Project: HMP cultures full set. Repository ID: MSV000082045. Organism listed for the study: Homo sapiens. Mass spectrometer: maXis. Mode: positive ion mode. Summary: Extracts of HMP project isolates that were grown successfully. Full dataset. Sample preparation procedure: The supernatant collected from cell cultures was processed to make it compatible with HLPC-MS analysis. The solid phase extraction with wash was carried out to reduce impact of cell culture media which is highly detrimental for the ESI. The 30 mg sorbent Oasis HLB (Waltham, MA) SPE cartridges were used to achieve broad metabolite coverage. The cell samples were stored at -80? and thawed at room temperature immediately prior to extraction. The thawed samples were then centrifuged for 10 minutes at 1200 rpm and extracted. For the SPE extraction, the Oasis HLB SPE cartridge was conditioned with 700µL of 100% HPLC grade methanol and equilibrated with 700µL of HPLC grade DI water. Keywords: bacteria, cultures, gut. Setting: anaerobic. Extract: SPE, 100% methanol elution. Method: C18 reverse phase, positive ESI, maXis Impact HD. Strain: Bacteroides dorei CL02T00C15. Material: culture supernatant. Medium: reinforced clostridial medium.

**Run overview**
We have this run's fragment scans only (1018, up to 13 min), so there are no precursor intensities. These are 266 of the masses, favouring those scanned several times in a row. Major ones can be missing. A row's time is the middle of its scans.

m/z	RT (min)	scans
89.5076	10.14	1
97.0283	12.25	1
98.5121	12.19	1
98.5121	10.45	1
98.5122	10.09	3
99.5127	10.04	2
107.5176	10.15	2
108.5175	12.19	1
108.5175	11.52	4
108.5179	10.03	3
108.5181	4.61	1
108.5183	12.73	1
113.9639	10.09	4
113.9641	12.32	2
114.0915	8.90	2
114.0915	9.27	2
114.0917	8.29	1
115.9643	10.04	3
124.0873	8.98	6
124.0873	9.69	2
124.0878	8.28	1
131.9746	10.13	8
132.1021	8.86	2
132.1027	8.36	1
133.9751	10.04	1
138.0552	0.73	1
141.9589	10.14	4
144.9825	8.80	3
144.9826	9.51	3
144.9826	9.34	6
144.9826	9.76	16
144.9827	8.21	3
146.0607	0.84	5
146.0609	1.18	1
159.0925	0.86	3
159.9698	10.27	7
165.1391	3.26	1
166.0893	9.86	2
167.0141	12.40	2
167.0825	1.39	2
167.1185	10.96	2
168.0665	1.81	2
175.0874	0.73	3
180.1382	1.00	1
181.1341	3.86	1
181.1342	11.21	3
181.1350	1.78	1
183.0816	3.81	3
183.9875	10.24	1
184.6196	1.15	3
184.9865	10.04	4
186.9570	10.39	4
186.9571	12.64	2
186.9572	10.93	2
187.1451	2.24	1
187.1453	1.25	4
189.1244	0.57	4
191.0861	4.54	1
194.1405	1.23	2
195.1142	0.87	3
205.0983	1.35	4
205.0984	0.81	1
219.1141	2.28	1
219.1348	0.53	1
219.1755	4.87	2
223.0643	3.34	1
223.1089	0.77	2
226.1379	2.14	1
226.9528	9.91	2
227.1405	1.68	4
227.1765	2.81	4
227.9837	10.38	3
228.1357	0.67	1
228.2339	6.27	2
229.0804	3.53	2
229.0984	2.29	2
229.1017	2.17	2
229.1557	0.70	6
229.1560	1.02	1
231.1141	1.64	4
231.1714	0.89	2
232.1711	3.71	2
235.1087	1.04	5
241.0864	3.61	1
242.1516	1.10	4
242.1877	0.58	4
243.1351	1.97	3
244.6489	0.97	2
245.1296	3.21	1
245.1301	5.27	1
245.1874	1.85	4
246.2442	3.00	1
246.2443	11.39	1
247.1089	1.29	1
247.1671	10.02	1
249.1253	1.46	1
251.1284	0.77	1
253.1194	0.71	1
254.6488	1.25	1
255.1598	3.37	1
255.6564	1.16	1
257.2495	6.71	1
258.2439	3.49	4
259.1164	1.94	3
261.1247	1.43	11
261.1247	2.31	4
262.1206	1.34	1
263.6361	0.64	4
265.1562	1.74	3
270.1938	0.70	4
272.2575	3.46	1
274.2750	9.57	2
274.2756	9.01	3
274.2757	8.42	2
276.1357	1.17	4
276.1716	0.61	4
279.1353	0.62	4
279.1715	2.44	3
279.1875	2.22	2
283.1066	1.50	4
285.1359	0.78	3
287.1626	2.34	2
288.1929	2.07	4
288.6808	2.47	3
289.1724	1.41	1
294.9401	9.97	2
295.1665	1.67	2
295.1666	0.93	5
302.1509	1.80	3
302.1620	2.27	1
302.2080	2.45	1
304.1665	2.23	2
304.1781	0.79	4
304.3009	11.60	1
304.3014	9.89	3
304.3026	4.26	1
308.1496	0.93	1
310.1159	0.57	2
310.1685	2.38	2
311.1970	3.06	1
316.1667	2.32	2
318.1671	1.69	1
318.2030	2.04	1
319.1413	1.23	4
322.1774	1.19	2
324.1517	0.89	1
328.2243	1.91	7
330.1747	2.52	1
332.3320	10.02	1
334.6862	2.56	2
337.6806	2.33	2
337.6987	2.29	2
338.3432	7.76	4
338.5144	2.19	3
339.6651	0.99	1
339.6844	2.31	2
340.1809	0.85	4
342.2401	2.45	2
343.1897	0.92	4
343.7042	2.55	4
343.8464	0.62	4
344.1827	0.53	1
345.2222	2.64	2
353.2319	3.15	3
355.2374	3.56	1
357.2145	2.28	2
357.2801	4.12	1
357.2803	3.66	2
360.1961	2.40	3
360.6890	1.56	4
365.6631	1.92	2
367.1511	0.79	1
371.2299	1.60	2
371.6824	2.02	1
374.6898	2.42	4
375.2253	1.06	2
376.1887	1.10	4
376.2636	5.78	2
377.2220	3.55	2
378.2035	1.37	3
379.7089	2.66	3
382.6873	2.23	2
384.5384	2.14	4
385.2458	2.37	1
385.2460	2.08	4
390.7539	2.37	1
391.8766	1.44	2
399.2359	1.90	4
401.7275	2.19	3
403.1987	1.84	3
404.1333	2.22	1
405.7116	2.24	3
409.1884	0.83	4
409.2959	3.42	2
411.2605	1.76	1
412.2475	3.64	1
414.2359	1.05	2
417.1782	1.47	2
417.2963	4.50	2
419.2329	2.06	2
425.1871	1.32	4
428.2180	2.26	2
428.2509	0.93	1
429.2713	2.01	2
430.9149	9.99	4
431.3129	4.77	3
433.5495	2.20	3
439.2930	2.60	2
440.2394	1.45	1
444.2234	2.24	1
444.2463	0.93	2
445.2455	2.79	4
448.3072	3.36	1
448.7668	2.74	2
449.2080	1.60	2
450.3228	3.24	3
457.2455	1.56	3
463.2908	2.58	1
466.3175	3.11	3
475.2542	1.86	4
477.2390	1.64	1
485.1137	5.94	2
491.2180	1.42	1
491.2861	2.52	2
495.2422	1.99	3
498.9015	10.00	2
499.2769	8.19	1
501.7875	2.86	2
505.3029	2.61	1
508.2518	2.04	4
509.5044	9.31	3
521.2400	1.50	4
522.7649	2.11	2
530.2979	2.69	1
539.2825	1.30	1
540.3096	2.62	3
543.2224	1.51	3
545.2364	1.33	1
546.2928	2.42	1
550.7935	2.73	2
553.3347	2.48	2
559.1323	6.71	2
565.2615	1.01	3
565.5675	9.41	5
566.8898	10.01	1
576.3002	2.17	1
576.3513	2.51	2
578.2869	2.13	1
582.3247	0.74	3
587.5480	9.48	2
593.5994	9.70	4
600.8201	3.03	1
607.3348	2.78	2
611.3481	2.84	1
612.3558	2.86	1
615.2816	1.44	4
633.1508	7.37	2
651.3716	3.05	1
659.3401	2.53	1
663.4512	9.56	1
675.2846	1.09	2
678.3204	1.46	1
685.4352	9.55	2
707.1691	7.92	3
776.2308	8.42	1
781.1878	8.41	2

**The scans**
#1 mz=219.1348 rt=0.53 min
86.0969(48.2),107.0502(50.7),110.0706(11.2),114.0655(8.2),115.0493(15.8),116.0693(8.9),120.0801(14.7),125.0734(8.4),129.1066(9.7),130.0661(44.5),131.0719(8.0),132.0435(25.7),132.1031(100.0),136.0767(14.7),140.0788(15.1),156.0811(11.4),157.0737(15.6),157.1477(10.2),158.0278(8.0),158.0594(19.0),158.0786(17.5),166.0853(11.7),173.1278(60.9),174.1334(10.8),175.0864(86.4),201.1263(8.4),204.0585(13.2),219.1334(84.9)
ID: Tentatively Serylleucine, CC(C)CC(NC(=O)C(N)CO)C(=O)O or a related isomer (C9H18N2O4, [M+H]+). Class: Carboxylic acids and derivatives.
Peaks: 219.1334 = C9H19N2O4+ (precursor) | 173.1278 = C8H17N2O2+ (loss of CH2O2) | 166.0853 = C9H12NO2+ (loss of 2 H2O + NH3) | 136.0767 = C8H10NO+ | 132.1031 = C6H14NO2+ (loss of C3H5NO2) | 130.0661 = C9H8N+ | 120.0801 = C8H10N+ | 115.0493 = C4H7N2O2+ | 107.0502 = C7H7O+ | 86.0969 = C5H12N+

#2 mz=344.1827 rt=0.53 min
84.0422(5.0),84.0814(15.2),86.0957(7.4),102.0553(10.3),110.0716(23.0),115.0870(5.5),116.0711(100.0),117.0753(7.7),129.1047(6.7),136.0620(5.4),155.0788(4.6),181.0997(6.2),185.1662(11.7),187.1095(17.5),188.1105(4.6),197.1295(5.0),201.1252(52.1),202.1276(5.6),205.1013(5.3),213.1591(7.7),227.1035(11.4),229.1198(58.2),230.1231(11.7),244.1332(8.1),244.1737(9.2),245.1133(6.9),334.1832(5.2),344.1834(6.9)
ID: Tentatively Val-Glu-Pro, CC(C)C(N)C(=O)NC(CCC(=O)O)C(=O)N1CCCC1C(=O)O or a related isomer (C15H25N3O6, [M+H]+). Class: Carboxylic acids and derivatives.
Peaks: 344.1834 = C15H26N3O6+ (precursor) | 245.1133 = C10H17N2O5+ (loss of C5H9NO) | 229.1198 = C10H17N2O4+ | 227.1035 = C10H15N2O4+ | 213.1591 = C11H21N2O2+ | 201.1252 = C12H15N3+• | 197.1295 = C10H17N2O2+ | 187.1095 = C11H13N3+• | 185.1662 = C10H21N2O+ | 116.0711 = C5H10NO2+ | 115.0870 = C5H11N2O+ | 110.0716 = C5H8N3+ | 102.0553 = C4H8NO2+ | 86.0957 = C5H12N+ | 84.0814 = C5H10N+

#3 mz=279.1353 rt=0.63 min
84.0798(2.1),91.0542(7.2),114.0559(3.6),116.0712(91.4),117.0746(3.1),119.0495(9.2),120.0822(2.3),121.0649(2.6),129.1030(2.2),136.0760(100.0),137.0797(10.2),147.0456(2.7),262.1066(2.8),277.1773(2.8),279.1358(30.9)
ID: C14H18N2O4, seen as [M+H]+. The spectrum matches tyrosyl-proline, Oc1ccc(CC(N)C(=O)N2CCCC2C(=O)O)cc1 (MSI level 2). Class: Organic acids and derivatives > Carboxylic acids and derivatives.
Peaks: 279.1358 = C14H19N2O4+ (precursor) | 262.1066 = C14H16NO4+ (loss of NH3) | 136.0760 = C8H10NO+ tyrosine immonium | 121.0649 = C8H9O+ | 119.0495 = C8H7O+ | 116.0712 = C5H10NO2+ | 114.0559 = C5H8NO2+ | 91.0542 = C7H7+ benzyl/tropylium | 84.0798 = C5H10N+

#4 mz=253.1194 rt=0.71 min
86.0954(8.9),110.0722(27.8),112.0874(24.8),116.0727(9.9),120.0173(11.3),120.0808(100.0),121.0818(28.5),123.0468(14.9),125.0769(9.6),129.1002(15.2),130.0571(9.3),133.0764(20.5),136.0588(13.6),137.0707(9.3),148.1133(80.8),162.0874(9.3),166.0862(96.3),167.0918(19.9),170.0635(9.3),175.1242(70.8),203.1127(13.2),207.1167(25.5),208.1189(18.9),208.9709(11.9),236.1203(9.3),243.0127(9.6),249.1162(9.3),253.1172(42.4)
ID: Tentatively Ser-phe, NC(CO)C(=O)NC(Cc1ccccc1)C(=O)O or a related isomer (C12H16N2O4, [M+H]+). Class: Carboxylic acids and derivatives.
Possible structures for C12H16N2O4 [M+H]+ (probability): 0.14 Ser-phe, NC(CO)C(=O)NC(Cc1ccccc1)C(=O)O | 0.86 not listed
Peaks: 253.1172 = C12H17N2O4+ (precursor) | 175.1242 = C11H15N2+ (loss of CH2O4) | 166.0862 = C9H12NO2+ (loss of C3H5NO2) | 148.1133 = C10H14N+ | 137.0707 = C7H9N2O+ | 133.0764 = C8H9N2+ | 120.0808 = C8H10N+ | 86.0954 = C5H12N+

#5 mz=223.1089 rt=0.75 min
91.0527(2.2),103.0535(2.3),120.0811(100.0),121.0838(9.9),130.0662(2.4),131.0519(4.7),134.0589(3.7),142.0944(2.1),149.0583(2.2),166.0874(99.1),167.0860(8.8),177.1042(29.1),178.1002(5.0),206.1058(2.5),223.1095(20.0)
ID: Glycyl-L-phenylalanine, C11H14N2O3, [M+H]+, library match (level 2). SMILES c1(CC(NC(=O)CN)C(=O)O)ccccc1. Belongs to Carboxylic acids and derivatives.
Peaks: 223.1095 = C11H15N2O3+ (precursor) | 166.0874 = C9H12NO2+ (loss of C2H3NO) | 120.0811 = C8H10N+ phenylalanine immonium | 103.0535 = C8H7+

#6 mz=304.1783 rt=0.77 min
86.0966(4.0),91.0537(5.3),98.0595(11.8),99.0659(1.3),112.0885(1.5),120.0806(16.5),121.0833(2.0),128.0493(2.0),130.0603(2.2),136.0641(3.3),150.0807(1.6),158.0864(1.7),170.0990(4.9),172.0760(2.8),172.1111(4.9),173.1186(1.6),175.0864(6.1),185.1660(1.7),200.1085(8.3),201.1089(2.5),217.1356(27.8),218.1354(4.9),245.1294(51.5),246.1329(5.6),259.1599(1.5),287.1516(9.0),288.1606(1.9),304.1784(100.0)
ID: Likely N=C(N)NCCCC1NC(=O)C(Cc2ccccc2)NC1=O or a close isomer (C15H21N5O2, [M+H]+). Class: Carboxylic acids and derivatives.
Peaks: 304.1784 = C15H22N5O2+ (precursor) | 287.1516 = C15H19N4O2+ (loss of NH3) | 245.1294 = C14H17N2O2+ (loss of CH5N3) | 200.1085 = C13H14NO+ | 175.0864 = C10H11N2O+ | 172.1111 = C12H14N+ | 172.0760 = C11H10NO+ | 130.0603 = C4H8N3O2+ | 120.0806 = C8H10N+ | 98.0595 = C5H8NO+ | 91.0537 = C7H7+ | 86.0966 = C5H12N+

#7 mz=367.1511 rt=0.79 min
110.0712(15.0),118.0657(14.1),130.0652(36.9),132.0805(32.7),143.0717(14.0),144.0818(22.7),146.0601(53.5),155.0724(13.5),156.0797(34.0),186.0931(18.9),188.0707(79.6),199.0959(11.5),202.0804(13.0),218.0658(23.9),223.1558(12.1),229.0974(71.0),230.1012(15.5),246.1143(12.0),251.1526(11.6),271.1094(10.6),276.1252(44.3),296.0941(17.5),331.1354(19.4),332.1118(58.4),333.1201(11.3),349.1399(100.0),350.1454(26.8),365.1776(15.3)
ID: Likely 1-beta-D-Glucopyranosyl-L-tryptophan, NC(Cc1cn(C2OC(CO)C(O)C(O)C2O)c2ccccc12)C(=O)O or a close isomer (C17H22N2O7, [M+H]+).
Peaks: 349.1399 = C17H21N2O6+ (loss of H2O) | 333.1201 = C17H19NO6+• | 332.1118 = C17H18NO6+ (loss of H2O + NH3) | 296.0941 = C17H14NO4+ | 276.1252 = C15H18NO4+ (loss of C2H5NO3) | 271.1094 = C15H15N2O3+ | 251.1526 = C14H21NO3+• | 246.1143 = C14H16NO3+ | 229.0974 = C13H13N2O2+ | 223.1558 = C13H21NO2+• | 218.0658 = C8H12NO6+ | 199.0959 = C10H15O4+ | 188.0707 = C11H10NO2+ | 156.0797 = C11H10N+ | 155.0724 = C11H9N+• | 146.0601 = C9H8NO+ | 144.0818 = C10H10N+ | 132.0805 = C9H10N+ | 130.0652 = C9H8N+ | 118.0657 = C8H8N+

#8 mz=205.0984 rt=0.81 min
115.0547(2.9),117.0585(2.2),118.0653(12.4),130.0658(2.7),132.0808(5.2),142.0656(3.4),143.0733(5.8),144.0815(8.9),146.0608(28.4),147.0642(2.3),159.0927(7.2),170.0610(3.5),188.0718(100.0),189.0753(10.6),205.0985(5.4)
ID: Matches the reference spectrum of Tryptophan. Formula C11H12N2O2, ion [M+H]+, structure NC(Cc1c[nH]c2ccccc12)C(=O)O. Ambiguous: O=C(O)CNCc1c[nH]c2ccccc12 fits too. (Organoheterocyclic compounds / Indoles and derivatives).
Peaks: 205.0985 = C11H13N2O2+ (precursor) | 188.0718 = C11H10NO2+ (loss of NH3) | 170.0610 = C11H8NO+ (loss of H2O + NH3) | 159.0927 = C10H11N2+ (loss of CH2O2) | 146.0608 = C9H8NO+ (loss of C2H5NO) | 144.0815 = C10H10N+ (loss of CH3NO2) | 142.0656 = C10H8N+ (loss of CH5NO2) | 132.0808 = C9H10N+ (loss of C2H3NO2) | 130.0658 = C9H8N+ (loss of C2H5NO2) | 118.0653 = C8H8N+ (loss of C3H5NO2) | 115.0547 = C9H7+ (loss of C2H6N2O2)

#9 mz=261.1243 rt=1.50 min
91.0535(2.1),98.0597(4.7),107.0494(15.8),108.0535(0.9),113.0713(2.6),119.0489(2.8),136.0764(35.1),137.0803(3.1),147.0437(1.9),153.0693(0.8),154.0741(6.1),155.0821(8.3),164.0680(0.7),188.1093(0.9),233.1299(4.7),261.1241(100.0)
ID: cyclo(tyrosyl-prolyl), C14H16N2O3, [M+H]+, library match (level 2). SMILES O=C1C(Cc2ccc(O)cc2)N=C(O)C2CCCN12. Compound class: Carboxylic acids and derivatives.
Peaks: 261.1241 = C14H17N2O3+ (precursor) | 233.1299 = C13H17N2O2+ (loss of CO) | 155.0821 = C7H11N2O2+ | 154.0741 = C7H10N2O2+• | 153.0693 = C12H9+ | 147.0437 = C9H7O2+ | 136.0764 = C8H10NO+ tyrosine immonium | 119.0489 = C8H7O+ | 113.0713 = C5H9N2O+ | 107.0494 = C7H7O+ hydroxybenzyl | 98.0597 = C5H8NO+ | 91.0535 = C7H7+ benzyl/tropylium

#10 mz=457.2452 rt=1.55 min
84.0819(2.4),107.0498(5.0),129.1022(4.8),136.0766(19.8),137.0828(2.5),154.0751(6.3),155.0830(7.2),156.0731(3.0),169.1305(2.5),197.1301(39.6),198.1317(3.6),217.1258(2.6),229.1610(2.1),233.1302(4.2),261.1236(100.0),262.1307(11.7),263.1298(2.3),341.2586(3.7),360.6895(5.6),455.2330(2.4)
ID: Tentatively Mabetailiamide, CC(C)C1NC(=O)C2CCCN2C(=O)C(Cc2ccc(O)cc2)NC(=O)C2CCCN2C1=O or a related isomer (C24H32N4O5, [M+H]+). Class: Carboxylic acids and derivatives.
Peaks: 262.1307 = C14H18N2O3+• | 261.1236 = C14H17N2O3+ | 233.1302 = C13H17N2O2+ | 197.1301 = C10H17N2O2+ | 136.0766 = C8H10NO+ | 129.1022 = C6H13N2O+ | 107.0498 = C7H7O+

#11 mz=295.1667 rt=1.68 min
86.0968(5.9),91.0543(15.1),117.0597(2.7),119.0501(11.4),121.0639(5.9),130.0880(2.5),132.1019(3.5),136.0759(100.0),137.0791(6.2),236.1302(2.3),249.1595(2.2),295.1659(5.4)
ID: H-Tyr-Leu-OH, C15H22N2O4, [M+H]+, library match (level 2). SMILES CC(C)CC(NC(=O)C(N)Cc1ccc(O)cc1)C(=O)O The spectrum does not separate it from H-Tyr-Ile-OH (CCC(C)C(NC(=O)C(N)Cc1ccc(O)cc1)C(=O)O). Compound class: Organic acids and derivatives > Carboxylic acids and derivatives.
Peaks: 295.1659 = C15H23N2O4+ (precursor) | 249.1595 = C14H21N2O2+ (loss of CH2O2) | 136.0759 = C8H10NO+ | 132.1019 = C6H14NO2+ | 121.0639 = C8H9O+ | 119.0501 = C8H7O+ | 91.0543 = C7H7+ | 86.0968 = C5H12N+

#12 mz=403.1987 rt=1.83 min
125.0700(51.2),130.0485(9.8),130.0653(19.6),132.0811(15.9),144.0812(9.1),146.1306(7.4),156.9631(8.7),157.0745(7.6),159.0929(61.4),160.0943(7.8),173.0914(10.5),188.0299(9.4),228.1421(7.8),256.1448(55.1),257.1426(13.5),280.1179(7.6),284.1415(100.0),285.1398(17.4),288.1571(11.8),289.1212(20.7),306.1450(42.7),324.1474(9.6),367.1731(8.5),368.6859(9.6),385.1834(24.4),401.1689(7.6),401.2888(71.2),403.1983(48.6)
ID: Tentatively CC(O)C(NC(=O)C(Cc1c[nH]c2ccccc12)NC(=O)C1CCCN1)C(=O)O or a related isomer (C20H26N4O5, [M+H]+). Class: Carboxylic acids and derivatives.
Peaks: 403.1983 = C20H27N4O5+ (precursor) | 306.1450 = C15H20N3O4+ (loss of C5H7NO) | 289.1212 = C18H15N3O+• | 288.1571 = C12H22N3O5+ | 280.1179 = C14H18NO5+ | 257.1426 = C16H19NO2+• | 256.1448 = C15H18N3O+ | 188.0299 = C5H6N3O5+ | 173.0914 = C7H13N2O3+ | 159.0929 = C10H11N2+ | 144.0812 = C10H10N+ | 132.0811 = C9H10N+ | 130.0653 = C9H8N+ | 125.0700 = C6H9N2O+

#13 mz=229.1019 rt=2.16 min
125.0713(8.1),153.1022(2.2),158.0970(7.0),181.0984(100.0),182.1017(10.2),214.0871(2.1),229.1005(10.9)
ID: Tentatively cyclo(methionylpropyl), CSCCC1NC(=O)C2CCCN2C1=O or a related isomer (C10H16N2O2S, [M+H]+).
Peaks: 229.1005 = C10H17N2O2S+ (precursor) | 181.0984 = C9H13N2O2+ (loss of CH4S) | 125.0713 = C6H9N2O+

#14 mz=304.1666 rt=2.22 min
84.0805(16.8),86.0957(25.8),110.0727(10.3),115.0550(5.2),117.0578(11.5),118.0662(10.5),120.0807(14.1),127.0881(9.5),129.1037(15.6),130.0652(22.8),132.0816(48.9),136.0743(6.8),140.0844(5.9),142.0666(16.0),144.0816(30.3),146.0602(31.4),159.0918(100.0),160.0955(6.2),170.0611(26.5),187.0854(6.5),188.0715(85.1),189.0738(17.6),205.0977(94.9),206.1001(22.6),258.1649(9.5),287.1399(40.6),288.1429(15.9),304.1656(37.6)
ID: Tentatively tryptophylvaline, CC(C)C(NC(=O)C(N)Cc1c[nH]c2ccccc12)C(=O)O or a related isomer (C16H21N3O3, [M+H]+). Class: Carboxylic acids and derivatives.
Peaks: 304.1656 = C16H22N3O3+ (precursor) | 287.1399 = C16H19N2O3+ (loss of NH3) | 205.0977 = C11H13N2O2+ (loss of C5H9NO) | 188.0715 = C11H10NO2+ | 187.0854 = C11H11N2O+ | 170.0611 = C11H8NO+ | 159.0918 = C10H11N2+ | 146.0602 = C9H8NO+ | 144.0816 = C10H10N+ | 132.0816 = C9H10N+ | 130.0652 = C9H8N+ | 120.0807 = C8H10N+ | 118.0662 = C8H8N+ | 117.0578 = C8H7N+• | 115.0550 = C9H7+ | 86.0957 = C5H12N+ | 84.0805 = C5H10N+

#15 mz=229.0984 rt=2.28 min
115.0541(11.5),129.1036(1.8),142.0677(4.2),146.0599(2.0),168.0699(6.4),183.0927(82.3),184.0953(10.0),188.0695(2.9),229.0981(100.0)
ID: [M+H]+ of C13H12N2O2, probably CC1=NC(C(=O)O)Cc2c1[nH]c1ccccc21.
Possible structures for C13H12N2O2 [M+H]+ (probability): 0.72 CC1=NC(C(=O)O)Cc2c1[nH]c1ccccc21 | 0.28 not listed
Peaks: 229.0981 = C13H13N2O2+ (precursor) | 183.0927 = C12H11N2+ (loss of CH2O2) | 115.0541 = C9H7+

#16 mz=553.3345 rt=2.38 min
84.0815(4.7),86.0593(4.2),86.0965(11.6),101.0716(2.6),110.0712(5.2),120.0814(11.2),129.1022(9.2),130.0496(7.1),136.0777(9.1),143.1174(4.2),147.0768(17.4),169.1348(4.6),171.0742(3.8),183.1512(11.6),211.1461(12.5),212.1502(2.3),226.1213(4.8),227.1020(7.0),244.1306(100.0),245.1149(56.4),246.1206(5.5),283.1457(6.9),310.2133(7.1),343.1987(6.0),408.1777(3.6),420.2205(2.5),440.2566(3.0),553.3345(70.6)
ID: Tentatively CC(C)CC(N)C(=O)N1CCCC1C(=O)NC(C(=O)N1CCCC1C(=O)NC(CCC(N)=O)C(=O)O)C(C)C or a related isomer (C26H44N6O7, [M+H]+).
Peaks: 553.3345 = C26H45N6O7+ (precursor) | 343.1987 = C15H27N4O5+ | 310.2133 = C16H28N3O3+ | 283.1457 = C17H19N2O2+ | 227.1020 = C10H15N2O4+ | 169.1348 = C9H17N2O+ | 147.0768 = C5H11N2O3+ | 143.1174 = C7H15N2O+ | 130.0496 = C5H8NO3+ | 129.1022 = C6H13N2O+ | 120.0814 = C8H10N+ | 110.0712 = C5H8N3+ | 86.0965 = C5H12N+ | 86.0593 = C4H8NO+ | 84.0815 = C5H10N+

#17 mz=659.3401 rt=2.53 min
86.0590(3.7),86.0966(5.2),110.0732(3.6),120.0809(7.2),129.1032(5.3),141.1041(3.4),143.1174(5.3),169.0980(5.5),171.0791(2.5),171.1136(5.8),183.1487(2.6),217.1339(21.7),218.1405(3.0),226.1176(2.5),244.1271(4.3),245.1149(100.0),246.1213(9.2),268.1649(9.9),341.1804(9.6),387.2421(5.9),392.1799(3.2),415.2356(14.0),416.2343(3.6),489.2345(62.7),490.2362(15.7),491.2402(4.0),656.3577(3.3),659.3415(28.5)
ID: Likely CC(NC(=O)C(N)C(C)C)C(=O)N1CCCC1C(=O)NC(Cc1ccccc1)C(=O)N1CCCC1C(=O)NC(CCC(=O)O)C(=O)O or a close isomer (C32H46N6O9, [M+H]+). Class: Carboxylic acids and derivatives.
Peaks: 659.3415 = C32H47N6O9+ (precursor) | 268.1649 = C13H22N3O3+ | 244.1271 = C5H18N5O6+ | 217.1339 = C13H17N2O+ | 171.1136 = C8H15N2O2+ | 169.0980 = C8H13N2O2+ | 143.1174 = C7H15N2O+ | 129.1032 = C6H13N2O+ | 120.0809 = C8H10N+ | 86.0966 = C5H12N+

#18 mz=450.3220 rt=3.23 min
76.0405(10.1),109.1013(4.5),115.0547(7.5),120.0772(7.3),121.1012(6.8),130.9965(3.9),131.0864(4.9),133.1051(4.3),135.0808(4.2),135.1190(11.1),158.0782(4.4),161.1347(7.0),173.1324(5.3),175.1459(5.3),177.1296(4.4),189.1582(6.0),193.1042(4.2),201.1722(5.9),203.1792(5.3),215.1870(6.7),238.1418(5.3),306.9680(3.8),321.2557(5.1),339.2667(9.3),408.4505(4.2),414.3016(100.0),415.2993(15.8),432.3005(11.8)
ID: [M+H]+ of C26H43NO5: Glycoursodeoxycholic acid, CC(CCC(=O)NCC(=O)O)C1CCC2C3C(O)CC4CC(O)CCC4(C)C3CCC12C, or an isomer much like it. Class: Steroids and steroid derivatives.
Possible structures for C26H43NO5 [M+H]+ (probability): 0.16 Glycoursodeoxycholic acid, CC(CCC(=O)NCC(=O)O)C1CCC2C3C(O)CC4CC(O)CCC4(C)C3CCC12C | 0.08 glycodeoxycholic acid, CC(CCC(=O)NCC(=O)O)C1CCC2C3CCC4CC(O)CCC4(C)C3CC(O)C12C | 0.06 Glycohyodeoxycholic acid, CC(CCC(=O)NCC(=O)O)C1CCC2C3CC(O)C4CC(O)CCC4(C)C3CCC12C | 0.70 not listed
Peaks: 414.3016 = C26H40NO3+ (loss of 2 H2O) | 339.2667 = C24H35O+ | 321.2557 = C24H33+ | 203.1792 = C15H23+ | 173.1324 = C13H17+ | 135.0808 = C9H11O+ | 131.0864 = C10H11+ | 121.1012 = C9H13+ | 115.0547 = C9H7+ | 109.1013 = C8H13+ | 76.0405 = C2H6NO2+

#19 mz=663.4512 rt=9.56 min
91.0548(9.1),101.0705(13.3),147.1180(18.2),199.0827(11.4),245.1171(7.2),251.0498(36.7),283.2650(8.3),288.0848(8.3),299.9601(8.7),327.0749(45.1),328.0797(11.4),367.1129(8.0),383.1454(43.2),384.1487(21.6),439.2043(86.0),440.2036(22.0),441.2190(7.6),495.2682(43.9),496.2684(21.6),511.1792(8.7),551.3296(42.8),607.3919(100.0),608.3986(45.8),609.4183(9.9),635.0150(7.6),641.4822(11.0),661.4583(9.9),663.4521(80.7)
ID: [M+H]+ of C42H63O4P. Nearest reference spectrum Tris(2,4-di-tert-butylphenyl)phosphate, CC(C)(C)c1ccc(OP(=O)(Oc2ccc(C(C)(C)C)cc2C(C)(C)C)Oc2ccc(C(C)(C)C)cc2C(C)(C)C)c(C(C)(C)C)c1; the fit is partial, so an isomer is as likely. Compound class: Organic phosphoric acids and derivatives.
Peaks: 663.4521 = C42H64O4P+ (precursor) | 608.3986 = C38H57O4P+• | 607.3919 = C38H56O4P+ (loss of C4H8) | 551.3296 = C34H48O4P+ | 495.2682 = C30H40O4P+ | 439.2043 = C26H32O4P+

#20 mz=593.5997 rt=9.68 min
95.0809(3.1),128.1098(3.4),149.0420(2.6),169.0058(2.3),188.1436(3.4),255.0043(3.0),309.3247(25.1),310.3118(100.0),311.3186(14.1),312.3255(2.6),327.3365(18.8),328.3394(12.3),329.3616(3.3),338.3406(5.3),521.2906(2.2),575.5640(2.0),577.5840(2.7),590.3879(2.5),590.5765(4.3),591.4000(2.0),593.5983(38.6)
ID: Likely CCCCCCCCCCCCCCCCCC(=O)NCCNC(=O)CCCCCCCCCCCCCCCCC or a close isomer (C38H76N2O2, [M+H]+). Class: Fatty Acyls.
Peaks: 593.5983 = C38H77N2O2+ (precursor) | 338.3406 = C22H44NO+ | 327.3365 = C20H43N2O+ | 310.3118 = C20H40NO+ | 309.3247 = C20H41N2+

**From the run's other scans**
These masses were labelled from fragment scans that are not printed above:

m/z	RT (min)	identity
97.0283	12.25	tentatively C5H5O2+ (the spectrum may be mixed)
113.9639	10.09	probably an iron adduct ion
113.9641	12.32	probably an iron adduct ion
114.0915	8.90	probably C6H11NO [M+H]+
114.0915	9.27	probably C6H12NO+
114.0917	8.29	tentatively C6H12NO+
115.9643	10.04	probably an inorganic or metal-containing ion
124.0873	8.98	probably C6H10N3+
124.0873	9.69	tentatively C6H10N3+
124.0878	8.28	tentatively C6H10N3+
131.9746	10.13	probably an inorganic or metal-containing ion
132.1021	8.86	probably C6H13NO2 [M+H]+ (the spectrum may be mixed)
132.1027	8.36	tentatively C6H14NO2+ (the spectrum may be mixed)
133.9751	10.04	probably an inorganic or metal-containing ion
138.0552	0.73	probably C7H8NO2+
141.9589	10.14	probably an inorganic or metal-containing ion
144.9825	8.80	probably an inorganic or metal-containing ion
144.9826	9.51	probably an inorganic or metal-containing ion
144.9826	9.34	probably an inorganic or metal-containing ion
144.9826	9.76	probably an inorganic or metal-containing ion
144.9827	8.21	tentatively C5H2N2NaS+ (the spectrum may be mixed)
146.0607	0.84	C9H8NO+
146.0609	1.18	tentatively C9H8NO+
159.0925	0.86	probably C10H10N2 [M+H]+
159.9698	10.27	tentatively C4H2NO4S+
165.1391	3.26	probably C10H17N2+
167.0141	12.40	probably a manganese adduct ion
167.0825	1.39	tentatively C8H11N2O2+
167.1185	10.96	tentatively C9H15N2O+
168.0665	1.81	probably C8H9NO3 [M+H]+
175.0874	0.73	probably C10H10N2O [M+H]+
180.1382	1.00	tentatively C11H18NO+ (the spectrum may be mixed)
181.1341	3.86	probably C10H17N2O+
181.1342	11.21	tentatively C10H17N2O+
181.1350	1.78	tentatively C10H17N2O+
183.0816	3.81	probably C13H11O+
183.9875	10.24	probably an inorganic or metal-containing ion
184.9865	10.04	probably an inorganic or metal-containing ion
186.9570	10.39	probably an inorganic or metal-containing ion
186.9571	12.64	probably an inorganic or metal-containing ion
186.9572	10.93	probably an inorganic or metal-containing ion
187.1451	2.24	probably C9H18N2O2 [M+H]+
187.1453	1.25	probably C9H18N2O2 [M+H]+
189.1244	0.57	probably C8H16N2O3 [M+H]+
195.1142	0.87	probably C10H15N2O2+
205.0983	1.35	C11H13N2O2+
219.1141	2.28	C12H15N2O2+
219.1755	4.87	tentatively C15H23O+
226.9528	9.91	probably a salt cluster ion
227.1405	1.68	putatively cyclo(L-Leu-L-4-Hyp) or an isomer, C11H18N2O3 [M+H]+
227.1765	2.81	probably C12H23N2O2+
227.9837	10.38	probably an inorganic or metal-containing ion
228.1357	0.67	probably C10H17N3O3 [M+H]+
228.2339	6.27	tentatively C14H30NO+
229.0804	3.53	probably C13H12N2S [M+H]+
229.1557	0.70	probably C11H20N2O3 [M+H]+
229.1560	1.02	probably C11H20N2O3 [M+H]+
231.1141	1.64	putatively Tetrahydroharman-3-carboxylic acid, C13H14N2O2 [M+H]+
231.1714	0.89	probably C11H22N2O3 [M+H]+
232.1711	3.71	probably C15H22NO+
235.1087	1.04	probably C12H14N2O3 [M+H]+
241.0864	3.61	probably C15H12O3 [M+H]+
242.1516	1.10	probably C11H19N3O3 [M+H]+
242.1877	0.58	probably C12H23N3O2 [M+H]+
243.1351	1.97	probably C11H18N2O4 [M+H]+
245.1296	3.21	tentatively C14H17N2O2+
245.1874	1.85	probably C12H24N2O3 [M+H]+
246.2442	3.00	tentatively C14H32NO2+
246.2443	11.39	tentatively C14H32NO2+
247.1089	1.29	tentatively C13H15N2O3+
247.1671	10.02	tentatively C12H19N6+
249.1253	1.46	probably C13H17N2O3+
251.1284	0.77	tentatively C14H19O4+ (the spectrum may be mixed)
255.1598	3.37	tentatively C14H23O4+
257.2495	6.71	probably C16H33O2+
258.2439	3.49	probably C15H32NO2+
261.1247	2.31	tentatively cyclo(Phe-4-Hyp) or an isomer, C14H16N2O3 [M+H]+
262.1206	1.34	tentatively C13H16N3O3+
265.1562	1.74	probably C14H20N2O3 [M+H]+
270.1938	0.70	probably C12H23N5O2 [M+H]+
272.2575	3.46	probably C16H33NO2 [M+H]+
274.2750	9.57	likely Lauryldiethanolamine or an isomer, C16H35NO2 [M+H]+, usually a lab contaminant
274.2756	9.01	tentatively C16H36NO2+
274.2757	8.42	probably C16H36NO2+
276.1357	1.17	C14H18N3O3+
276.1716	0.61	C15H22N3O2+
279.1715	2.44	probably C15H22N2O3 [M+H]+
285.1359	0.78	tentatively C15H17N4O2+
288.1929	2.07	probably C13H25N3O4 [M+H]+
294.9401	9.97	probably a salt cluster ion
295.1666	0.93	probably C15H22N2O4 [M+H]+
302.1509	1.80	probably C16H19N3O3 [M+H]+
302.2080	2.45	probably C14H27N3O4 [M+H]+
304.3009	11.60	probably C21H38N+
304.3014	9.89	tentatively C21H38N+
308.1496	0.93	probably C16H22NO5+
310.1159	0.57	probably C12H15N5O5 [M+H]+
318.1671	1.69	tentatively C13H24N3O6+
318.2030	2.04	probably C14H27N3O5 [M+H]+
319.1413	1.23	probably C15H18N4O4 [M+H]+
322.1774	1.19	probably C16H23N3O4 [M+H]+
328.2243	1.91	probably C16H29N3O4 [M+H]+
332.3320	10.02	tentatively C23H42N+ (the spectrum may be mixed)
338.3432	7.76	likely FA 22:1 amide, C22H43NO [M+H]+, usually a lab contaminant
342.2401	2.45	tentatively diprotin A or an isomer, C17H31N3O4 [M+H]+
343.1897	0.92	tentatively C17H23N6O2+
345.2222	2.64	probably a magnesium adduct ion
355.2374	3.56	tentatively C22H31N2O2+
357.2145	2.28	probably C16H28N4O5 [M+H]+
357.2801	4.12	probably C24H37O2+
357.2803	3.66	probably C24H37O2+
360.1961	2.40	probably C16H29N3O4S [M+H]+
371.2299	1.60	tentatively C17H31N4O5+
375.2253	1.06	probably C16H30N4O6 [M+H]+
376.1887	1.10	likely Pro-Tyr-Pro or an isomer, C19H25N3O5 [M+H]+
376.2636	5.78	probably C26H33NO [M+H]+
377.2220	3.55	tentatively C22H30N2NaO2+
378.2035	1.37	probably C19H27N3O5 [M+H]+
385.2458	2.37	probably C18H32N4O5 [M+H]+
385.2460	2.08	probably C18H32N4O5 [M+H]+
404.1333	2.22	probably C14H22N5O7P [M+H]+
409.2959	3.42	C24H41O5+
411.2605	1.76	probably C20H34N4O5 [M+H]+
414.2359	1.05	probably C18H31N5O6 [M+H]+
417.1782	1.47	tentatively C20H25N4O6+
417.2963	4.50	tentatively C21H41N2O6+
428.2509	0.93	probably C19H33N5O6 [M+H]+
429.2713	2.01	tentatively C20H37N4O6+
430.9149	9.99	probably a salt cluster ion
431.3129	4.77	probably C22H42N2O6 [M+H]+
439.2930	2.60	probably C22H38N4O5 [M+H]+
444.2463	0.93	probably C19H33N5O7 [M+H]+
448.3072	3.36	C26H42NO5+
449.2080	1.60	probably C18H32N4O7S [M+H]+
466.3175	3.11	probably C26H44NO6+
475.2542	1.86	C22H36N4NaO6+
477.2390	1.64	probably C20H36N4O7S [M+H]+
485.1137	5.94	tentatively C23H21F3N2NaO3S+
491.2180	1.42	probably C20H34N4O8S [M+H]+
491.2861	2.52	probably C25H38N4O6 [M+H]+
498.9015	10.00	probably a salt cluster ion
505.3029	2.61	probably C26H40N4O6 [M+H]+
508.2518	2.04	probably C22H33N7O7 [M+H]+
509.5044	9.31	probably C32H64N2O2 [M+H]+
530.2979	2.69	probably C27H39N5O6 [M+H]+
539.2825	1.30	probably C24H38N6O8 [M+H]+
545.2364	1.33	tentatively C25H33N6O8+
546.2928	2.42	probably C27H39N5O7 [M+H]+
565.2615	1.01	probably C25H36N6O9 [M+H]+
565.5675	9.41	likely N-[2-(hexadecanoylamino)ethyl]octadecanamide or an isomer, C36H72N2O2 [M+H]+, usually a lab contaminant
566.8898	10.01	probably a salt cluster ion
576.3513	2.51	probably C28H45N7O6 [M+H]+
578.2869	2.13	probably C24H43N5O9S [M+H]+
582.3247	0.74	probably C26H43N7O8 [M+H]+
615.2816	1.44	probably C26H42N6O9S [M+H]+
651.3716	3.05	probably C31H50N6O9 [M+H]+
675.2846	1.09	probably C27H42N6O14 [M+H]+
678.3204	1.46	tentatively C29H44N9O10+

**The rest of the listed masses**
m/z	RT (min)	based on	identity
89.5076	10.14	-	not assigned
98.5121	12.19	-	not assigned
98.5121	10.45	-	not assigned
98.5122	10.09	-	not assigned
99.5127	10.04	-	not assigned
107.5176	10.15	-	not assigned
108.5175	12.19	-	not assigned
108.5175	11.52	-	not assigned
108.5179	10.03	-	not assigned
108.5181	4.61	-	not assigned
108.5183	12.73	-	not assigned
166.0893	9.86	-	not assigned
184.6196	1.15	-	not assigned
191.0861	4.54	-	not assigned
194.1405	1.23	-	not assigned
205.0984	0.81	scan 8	putatively Tryptophan or an isomer, C11H12N2O2 [M+H]+
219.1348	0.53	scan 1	tentatively Serylleucine or an isomer, C9H18N2O4 [M+H]+
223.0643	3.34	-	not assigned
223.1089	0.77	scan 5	putatively Glycyl-L-phenylalanine, C11H14N2O3 [M+H]+
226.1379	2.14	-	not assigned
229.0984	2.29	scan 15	likely CC1=NC(C(=O)O)Cc2c1[nH]c1ccccc21, C13H12N2O2 [M+H]+
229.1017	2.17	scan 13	tentatively cyclo(methionylpropyl) or an isomer, C10H16N2O2S [M+H]+
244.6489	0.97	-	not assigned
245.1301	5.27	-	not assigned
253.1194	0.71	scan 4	tentatively Ser-phe or an isomer, C12H16N2O4 [M+H]+
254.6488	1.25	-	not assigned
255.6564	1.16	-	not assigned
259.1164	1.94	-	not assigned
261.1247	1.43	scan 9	putatively cyclo(tyrosyl-prolyl), C14H16N2O3 [M+H]+
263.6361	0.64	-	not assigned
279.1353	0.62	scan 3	putatively tyrosyl-proline, C14H18N2O4 [M+H]+
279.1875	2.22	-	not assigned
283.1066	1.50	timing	probably [M+Na]+ of the molecule that gives 261.1247 (putatively cyclo(tyrosyl-prolyl))
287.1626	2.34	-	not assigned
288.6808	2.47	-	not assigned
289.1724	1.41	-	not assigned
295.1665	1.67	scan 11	putatively H-Tyr-Leu-OH or an isomer, C15H22N2O4 [M+H]+
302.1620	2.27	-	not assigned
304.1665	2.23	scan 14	tentatively tryptophylvaline or an isomer, C16H21N3O3 [M+H]+
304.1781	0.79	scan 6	likely N=C(N)NCCCC1NC(=O)C(Cc2ccccc2)NC1=O or an isomer, C15H21N5O2 [M+H]+
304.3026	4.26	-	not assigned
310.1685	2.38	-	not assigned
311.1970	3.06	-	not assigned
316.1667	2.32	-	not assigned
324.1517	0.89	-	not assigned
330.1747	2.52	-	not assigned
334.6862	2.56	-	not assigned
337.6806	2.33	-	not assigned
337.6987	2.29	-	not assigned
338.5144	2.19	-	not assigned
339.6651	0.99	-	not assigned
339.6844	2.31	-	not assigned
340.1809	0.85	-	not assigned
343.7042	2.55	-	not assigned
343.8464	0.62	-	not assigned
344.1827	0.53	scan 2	tentatively Val-Glu-Pro or an isomer, C15H25N3O6 [M+H]+
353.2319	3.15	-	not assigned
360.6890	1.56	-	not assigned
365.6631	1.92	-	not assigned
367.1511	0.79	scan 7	likely 1-beta-D-Glucopyranosyl-L-tryptophan or an isomer, C17H22N2O7 [M+H]+
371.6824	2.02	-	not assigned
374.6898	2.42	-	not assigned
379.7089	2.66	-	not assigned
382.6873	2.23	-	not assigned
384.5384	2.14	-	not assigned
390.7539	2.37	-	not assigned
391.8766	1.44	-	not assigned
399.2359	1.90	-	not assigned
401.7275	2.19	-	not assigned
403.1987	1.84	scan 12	tentatively CC(O)C(NC(=O)C(Cc1c[nH]c2ccccc12)NC(=O)C1CCCN1)C(=O)O or an isomer, C20H26N4O5 [M+H]+
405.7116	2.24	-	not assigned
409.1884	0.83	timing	probably [2M+H]+ of the molecule that gives 205.0984 (putatively Tryptophan or an isomer)
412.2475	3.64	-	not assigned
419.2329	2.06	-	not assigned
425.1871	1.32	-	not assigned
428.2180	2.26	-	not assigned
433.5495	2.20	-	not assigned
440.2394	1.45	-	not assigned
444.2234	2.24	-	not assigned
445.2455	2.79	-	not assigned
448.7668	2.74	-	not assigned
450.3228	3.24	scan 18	Glycoursodeoxycholic acid or an isomer, C26H43NO5 [M+H]+
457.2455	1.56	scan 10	tentatively Mabetailiamide or an isomer, C24H32N4O5 [M+H]+
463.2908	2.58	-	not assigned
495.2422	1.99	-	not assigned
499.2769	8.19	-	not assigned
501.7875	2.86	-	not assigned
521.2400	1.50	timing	probably [2M+H]+ of the molecule that gives 261.1247 (putatively cyclo(tyrosyl-prolyl))
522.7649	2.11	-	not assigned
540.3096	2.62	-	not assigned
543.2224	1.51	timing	probably [2M+Na]+ of the molecule that gives 261.1247 (putatively cyclo(tyrosyl-prolyl))
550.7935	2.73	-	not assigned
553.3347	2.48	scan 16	tentatively CC(C)CC(N)C(=O)N1CCCC1C(=O)NC(C(=O)N1CCCC1C(=O)NC(CCC(N)=O)C(=O)O)C(C)C or an isomer, C26H44N6O7 [M+H]+
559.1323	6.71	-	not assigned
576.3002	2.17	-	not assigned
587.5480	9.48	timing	probably [M+Na]+ of the molecule that gives 565.5675 (likely N-[2-(hexadecanoylamino)ethyl]octadecanamide or an isomer), usually a lab contaminant
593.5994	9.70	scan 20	likely CCCCCCCCCCCCCCCCCC(=O)NCCNC(=O)CCCCCCCCCCCCCCCCC or an isomer, C38H76N2O2 [M+H]+, usually a lab contaminant
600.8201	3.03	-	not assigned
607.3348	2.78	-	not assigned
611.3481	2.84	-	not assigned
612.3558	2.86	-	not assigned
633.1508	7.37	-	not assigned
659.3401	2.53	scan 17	likely CC(NC(=O)C(N)C(C)C)C(=O)N1CCCC1C(=O)NC(Cc1ccccc1)C(=O)N1CCCC1C(=O)NC(CCC(=O)O)C(=O)O or an isomer, C32H46N6O9 [M+H]+
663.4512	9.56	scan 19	tentatively Tris(2,4-di-tert-butylphenyl)phosphate or an isomer, C42H63O4P [M+H]+, usually a lab contaminant
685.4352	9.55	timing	probably [M+Na]+ of the molecule that gives 663.4512 (tentatively Tris(2,4-di-tert-butylphenyl)phosphate or an isomer), usually a lab contaminant
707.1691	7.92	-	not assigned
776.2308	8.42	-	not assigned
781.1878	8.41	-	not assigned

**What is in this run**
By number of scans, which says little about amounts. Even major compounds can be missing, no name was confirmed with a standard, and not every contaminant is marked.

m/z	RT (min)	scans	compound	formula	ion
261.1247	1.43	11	putatively cyclo(tyrosyl-prolyl)	C14H16N2O3	[M+H]+
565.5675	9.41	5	likely N-[2-(hexadecanoylamino)ethyl]octadecanamide or an isomer, usually a lab contaminant	C36H72N2O2	[M+H]+
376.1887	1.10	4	likely Pro-Tyr-Pro or an isomer	C19H25N3O5	[M+H]+
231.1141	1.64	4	putatively Tetrahydroharman-3-carboxylic acid	C13H14N2O2	[M+H]+
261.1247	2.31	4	tentatively cyclo(Phe-4-Hyp) or an isomer	C14H16N2O3	[M+H]+
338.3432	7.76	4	likely FA 22:1 amide, usually a lab contaminant	C22H43NO	[M+H]+
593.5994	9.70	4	likely CCCCCCCCCCCCCCCCCC(=O)NCCNC(=O)CCCCCCCCCCCCCCCCC or an isomer, usually a lab contaminant	C38H76N2O2	[M+H]+
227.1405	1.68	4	putatively cyclo(L-Leu-L-4-Hyp) or an isomer	C11H18N2O3	[M+H]+
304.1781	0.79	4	likely N=C(N)NCCCC1NC(=O)C(Cc2ccccc2)NC1=O or an isomer	C15H21N5O2	[M+H]+
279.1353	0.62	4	putatively tyrosyl-proline	C14H18N2O4	[M+H]+
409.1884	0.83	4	putatively Tryptophan or an isomer	C11H12N2O2	probably [2M+H]+
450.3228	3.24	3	Glycoursodeoxycholic acid or an isomer	C26H43NO5	[M+H]+
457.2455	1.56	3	tentatively Mabetailiamide or an isomer	C24H32N4O5	[M+H]+
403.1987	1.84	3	tentatively CC(O)C(NC(=O)C(Cc1c[nH]c2ccccc12)NC(=O)C1CCCN1)C(=O)O or an isomer	C20H26N4O5	[M+H]+
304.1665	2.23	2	tentatively tryptophylvaline or an isomer	C16H21N3O3	[M+H]+
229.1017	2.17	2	tentatively cyclo(methionylpropyl) or an isomer	C10H16N2O2S	[M+H]+
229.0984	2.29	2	likely CC1=NC(C(=O)O)Cc2c1[nH]c1ccccc21	C13H12N2O2	[M+H]+
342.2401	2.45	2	tentatively diprotin A or an isomer	C17H31N3O4	[M+H]+
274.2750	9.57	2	likely Lauryldiethanolamine or an isomer, usually a lab contaminant	C16H35NO2	[M+H]+
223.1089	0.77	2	putatively Glycyl-L-phenylalanine	C11H14N2O3	[M+H]+
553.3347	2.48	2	tentatively CC(C)CC(N)C(=O)N1CCCC1C(=O)NC(C(=O)N1CCCC1C(=O)NC(CCC(N)=O)C(=O)O)C(C)C or an isomer	C26H44N6O7	[M+H]+
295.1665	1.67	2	putatively H-Tyr-Leu-OH or an isomer	C15H22N2O4	[M+H]+
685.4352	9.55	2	tentatively Tris(2,4-di-tert-butylphenyl)phosphate or an isomer, usually a lab contaminant	C42H63O4P	probably [M+Na]+
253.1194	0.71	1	tentatively Ser-phe or an isomer	C12H16N2O4	[M+H]+
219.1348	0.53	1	tentatively Serylleucine or an isomer	C9H18N2O4	[M+H]+
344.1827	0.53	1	tentatively Val-Glu-Pro or an isomer	C15H25N3O6	[M+H]+
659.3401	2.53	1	likely CC(NC(=O)C(N)C(C)C)C(=O)N1CCCC1C(=O)NC(Cc1ccccc1)C(=O)N1CCCC1C(=O)NC(CCC(=O)O)C(=O)O or an isomer	C32H46N6O9	[M+H]+
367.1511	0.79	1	likely 1-beta-D-Glucopyranosyl-L-tryptophan or an isomer	C17H22N2O7	[M+H]+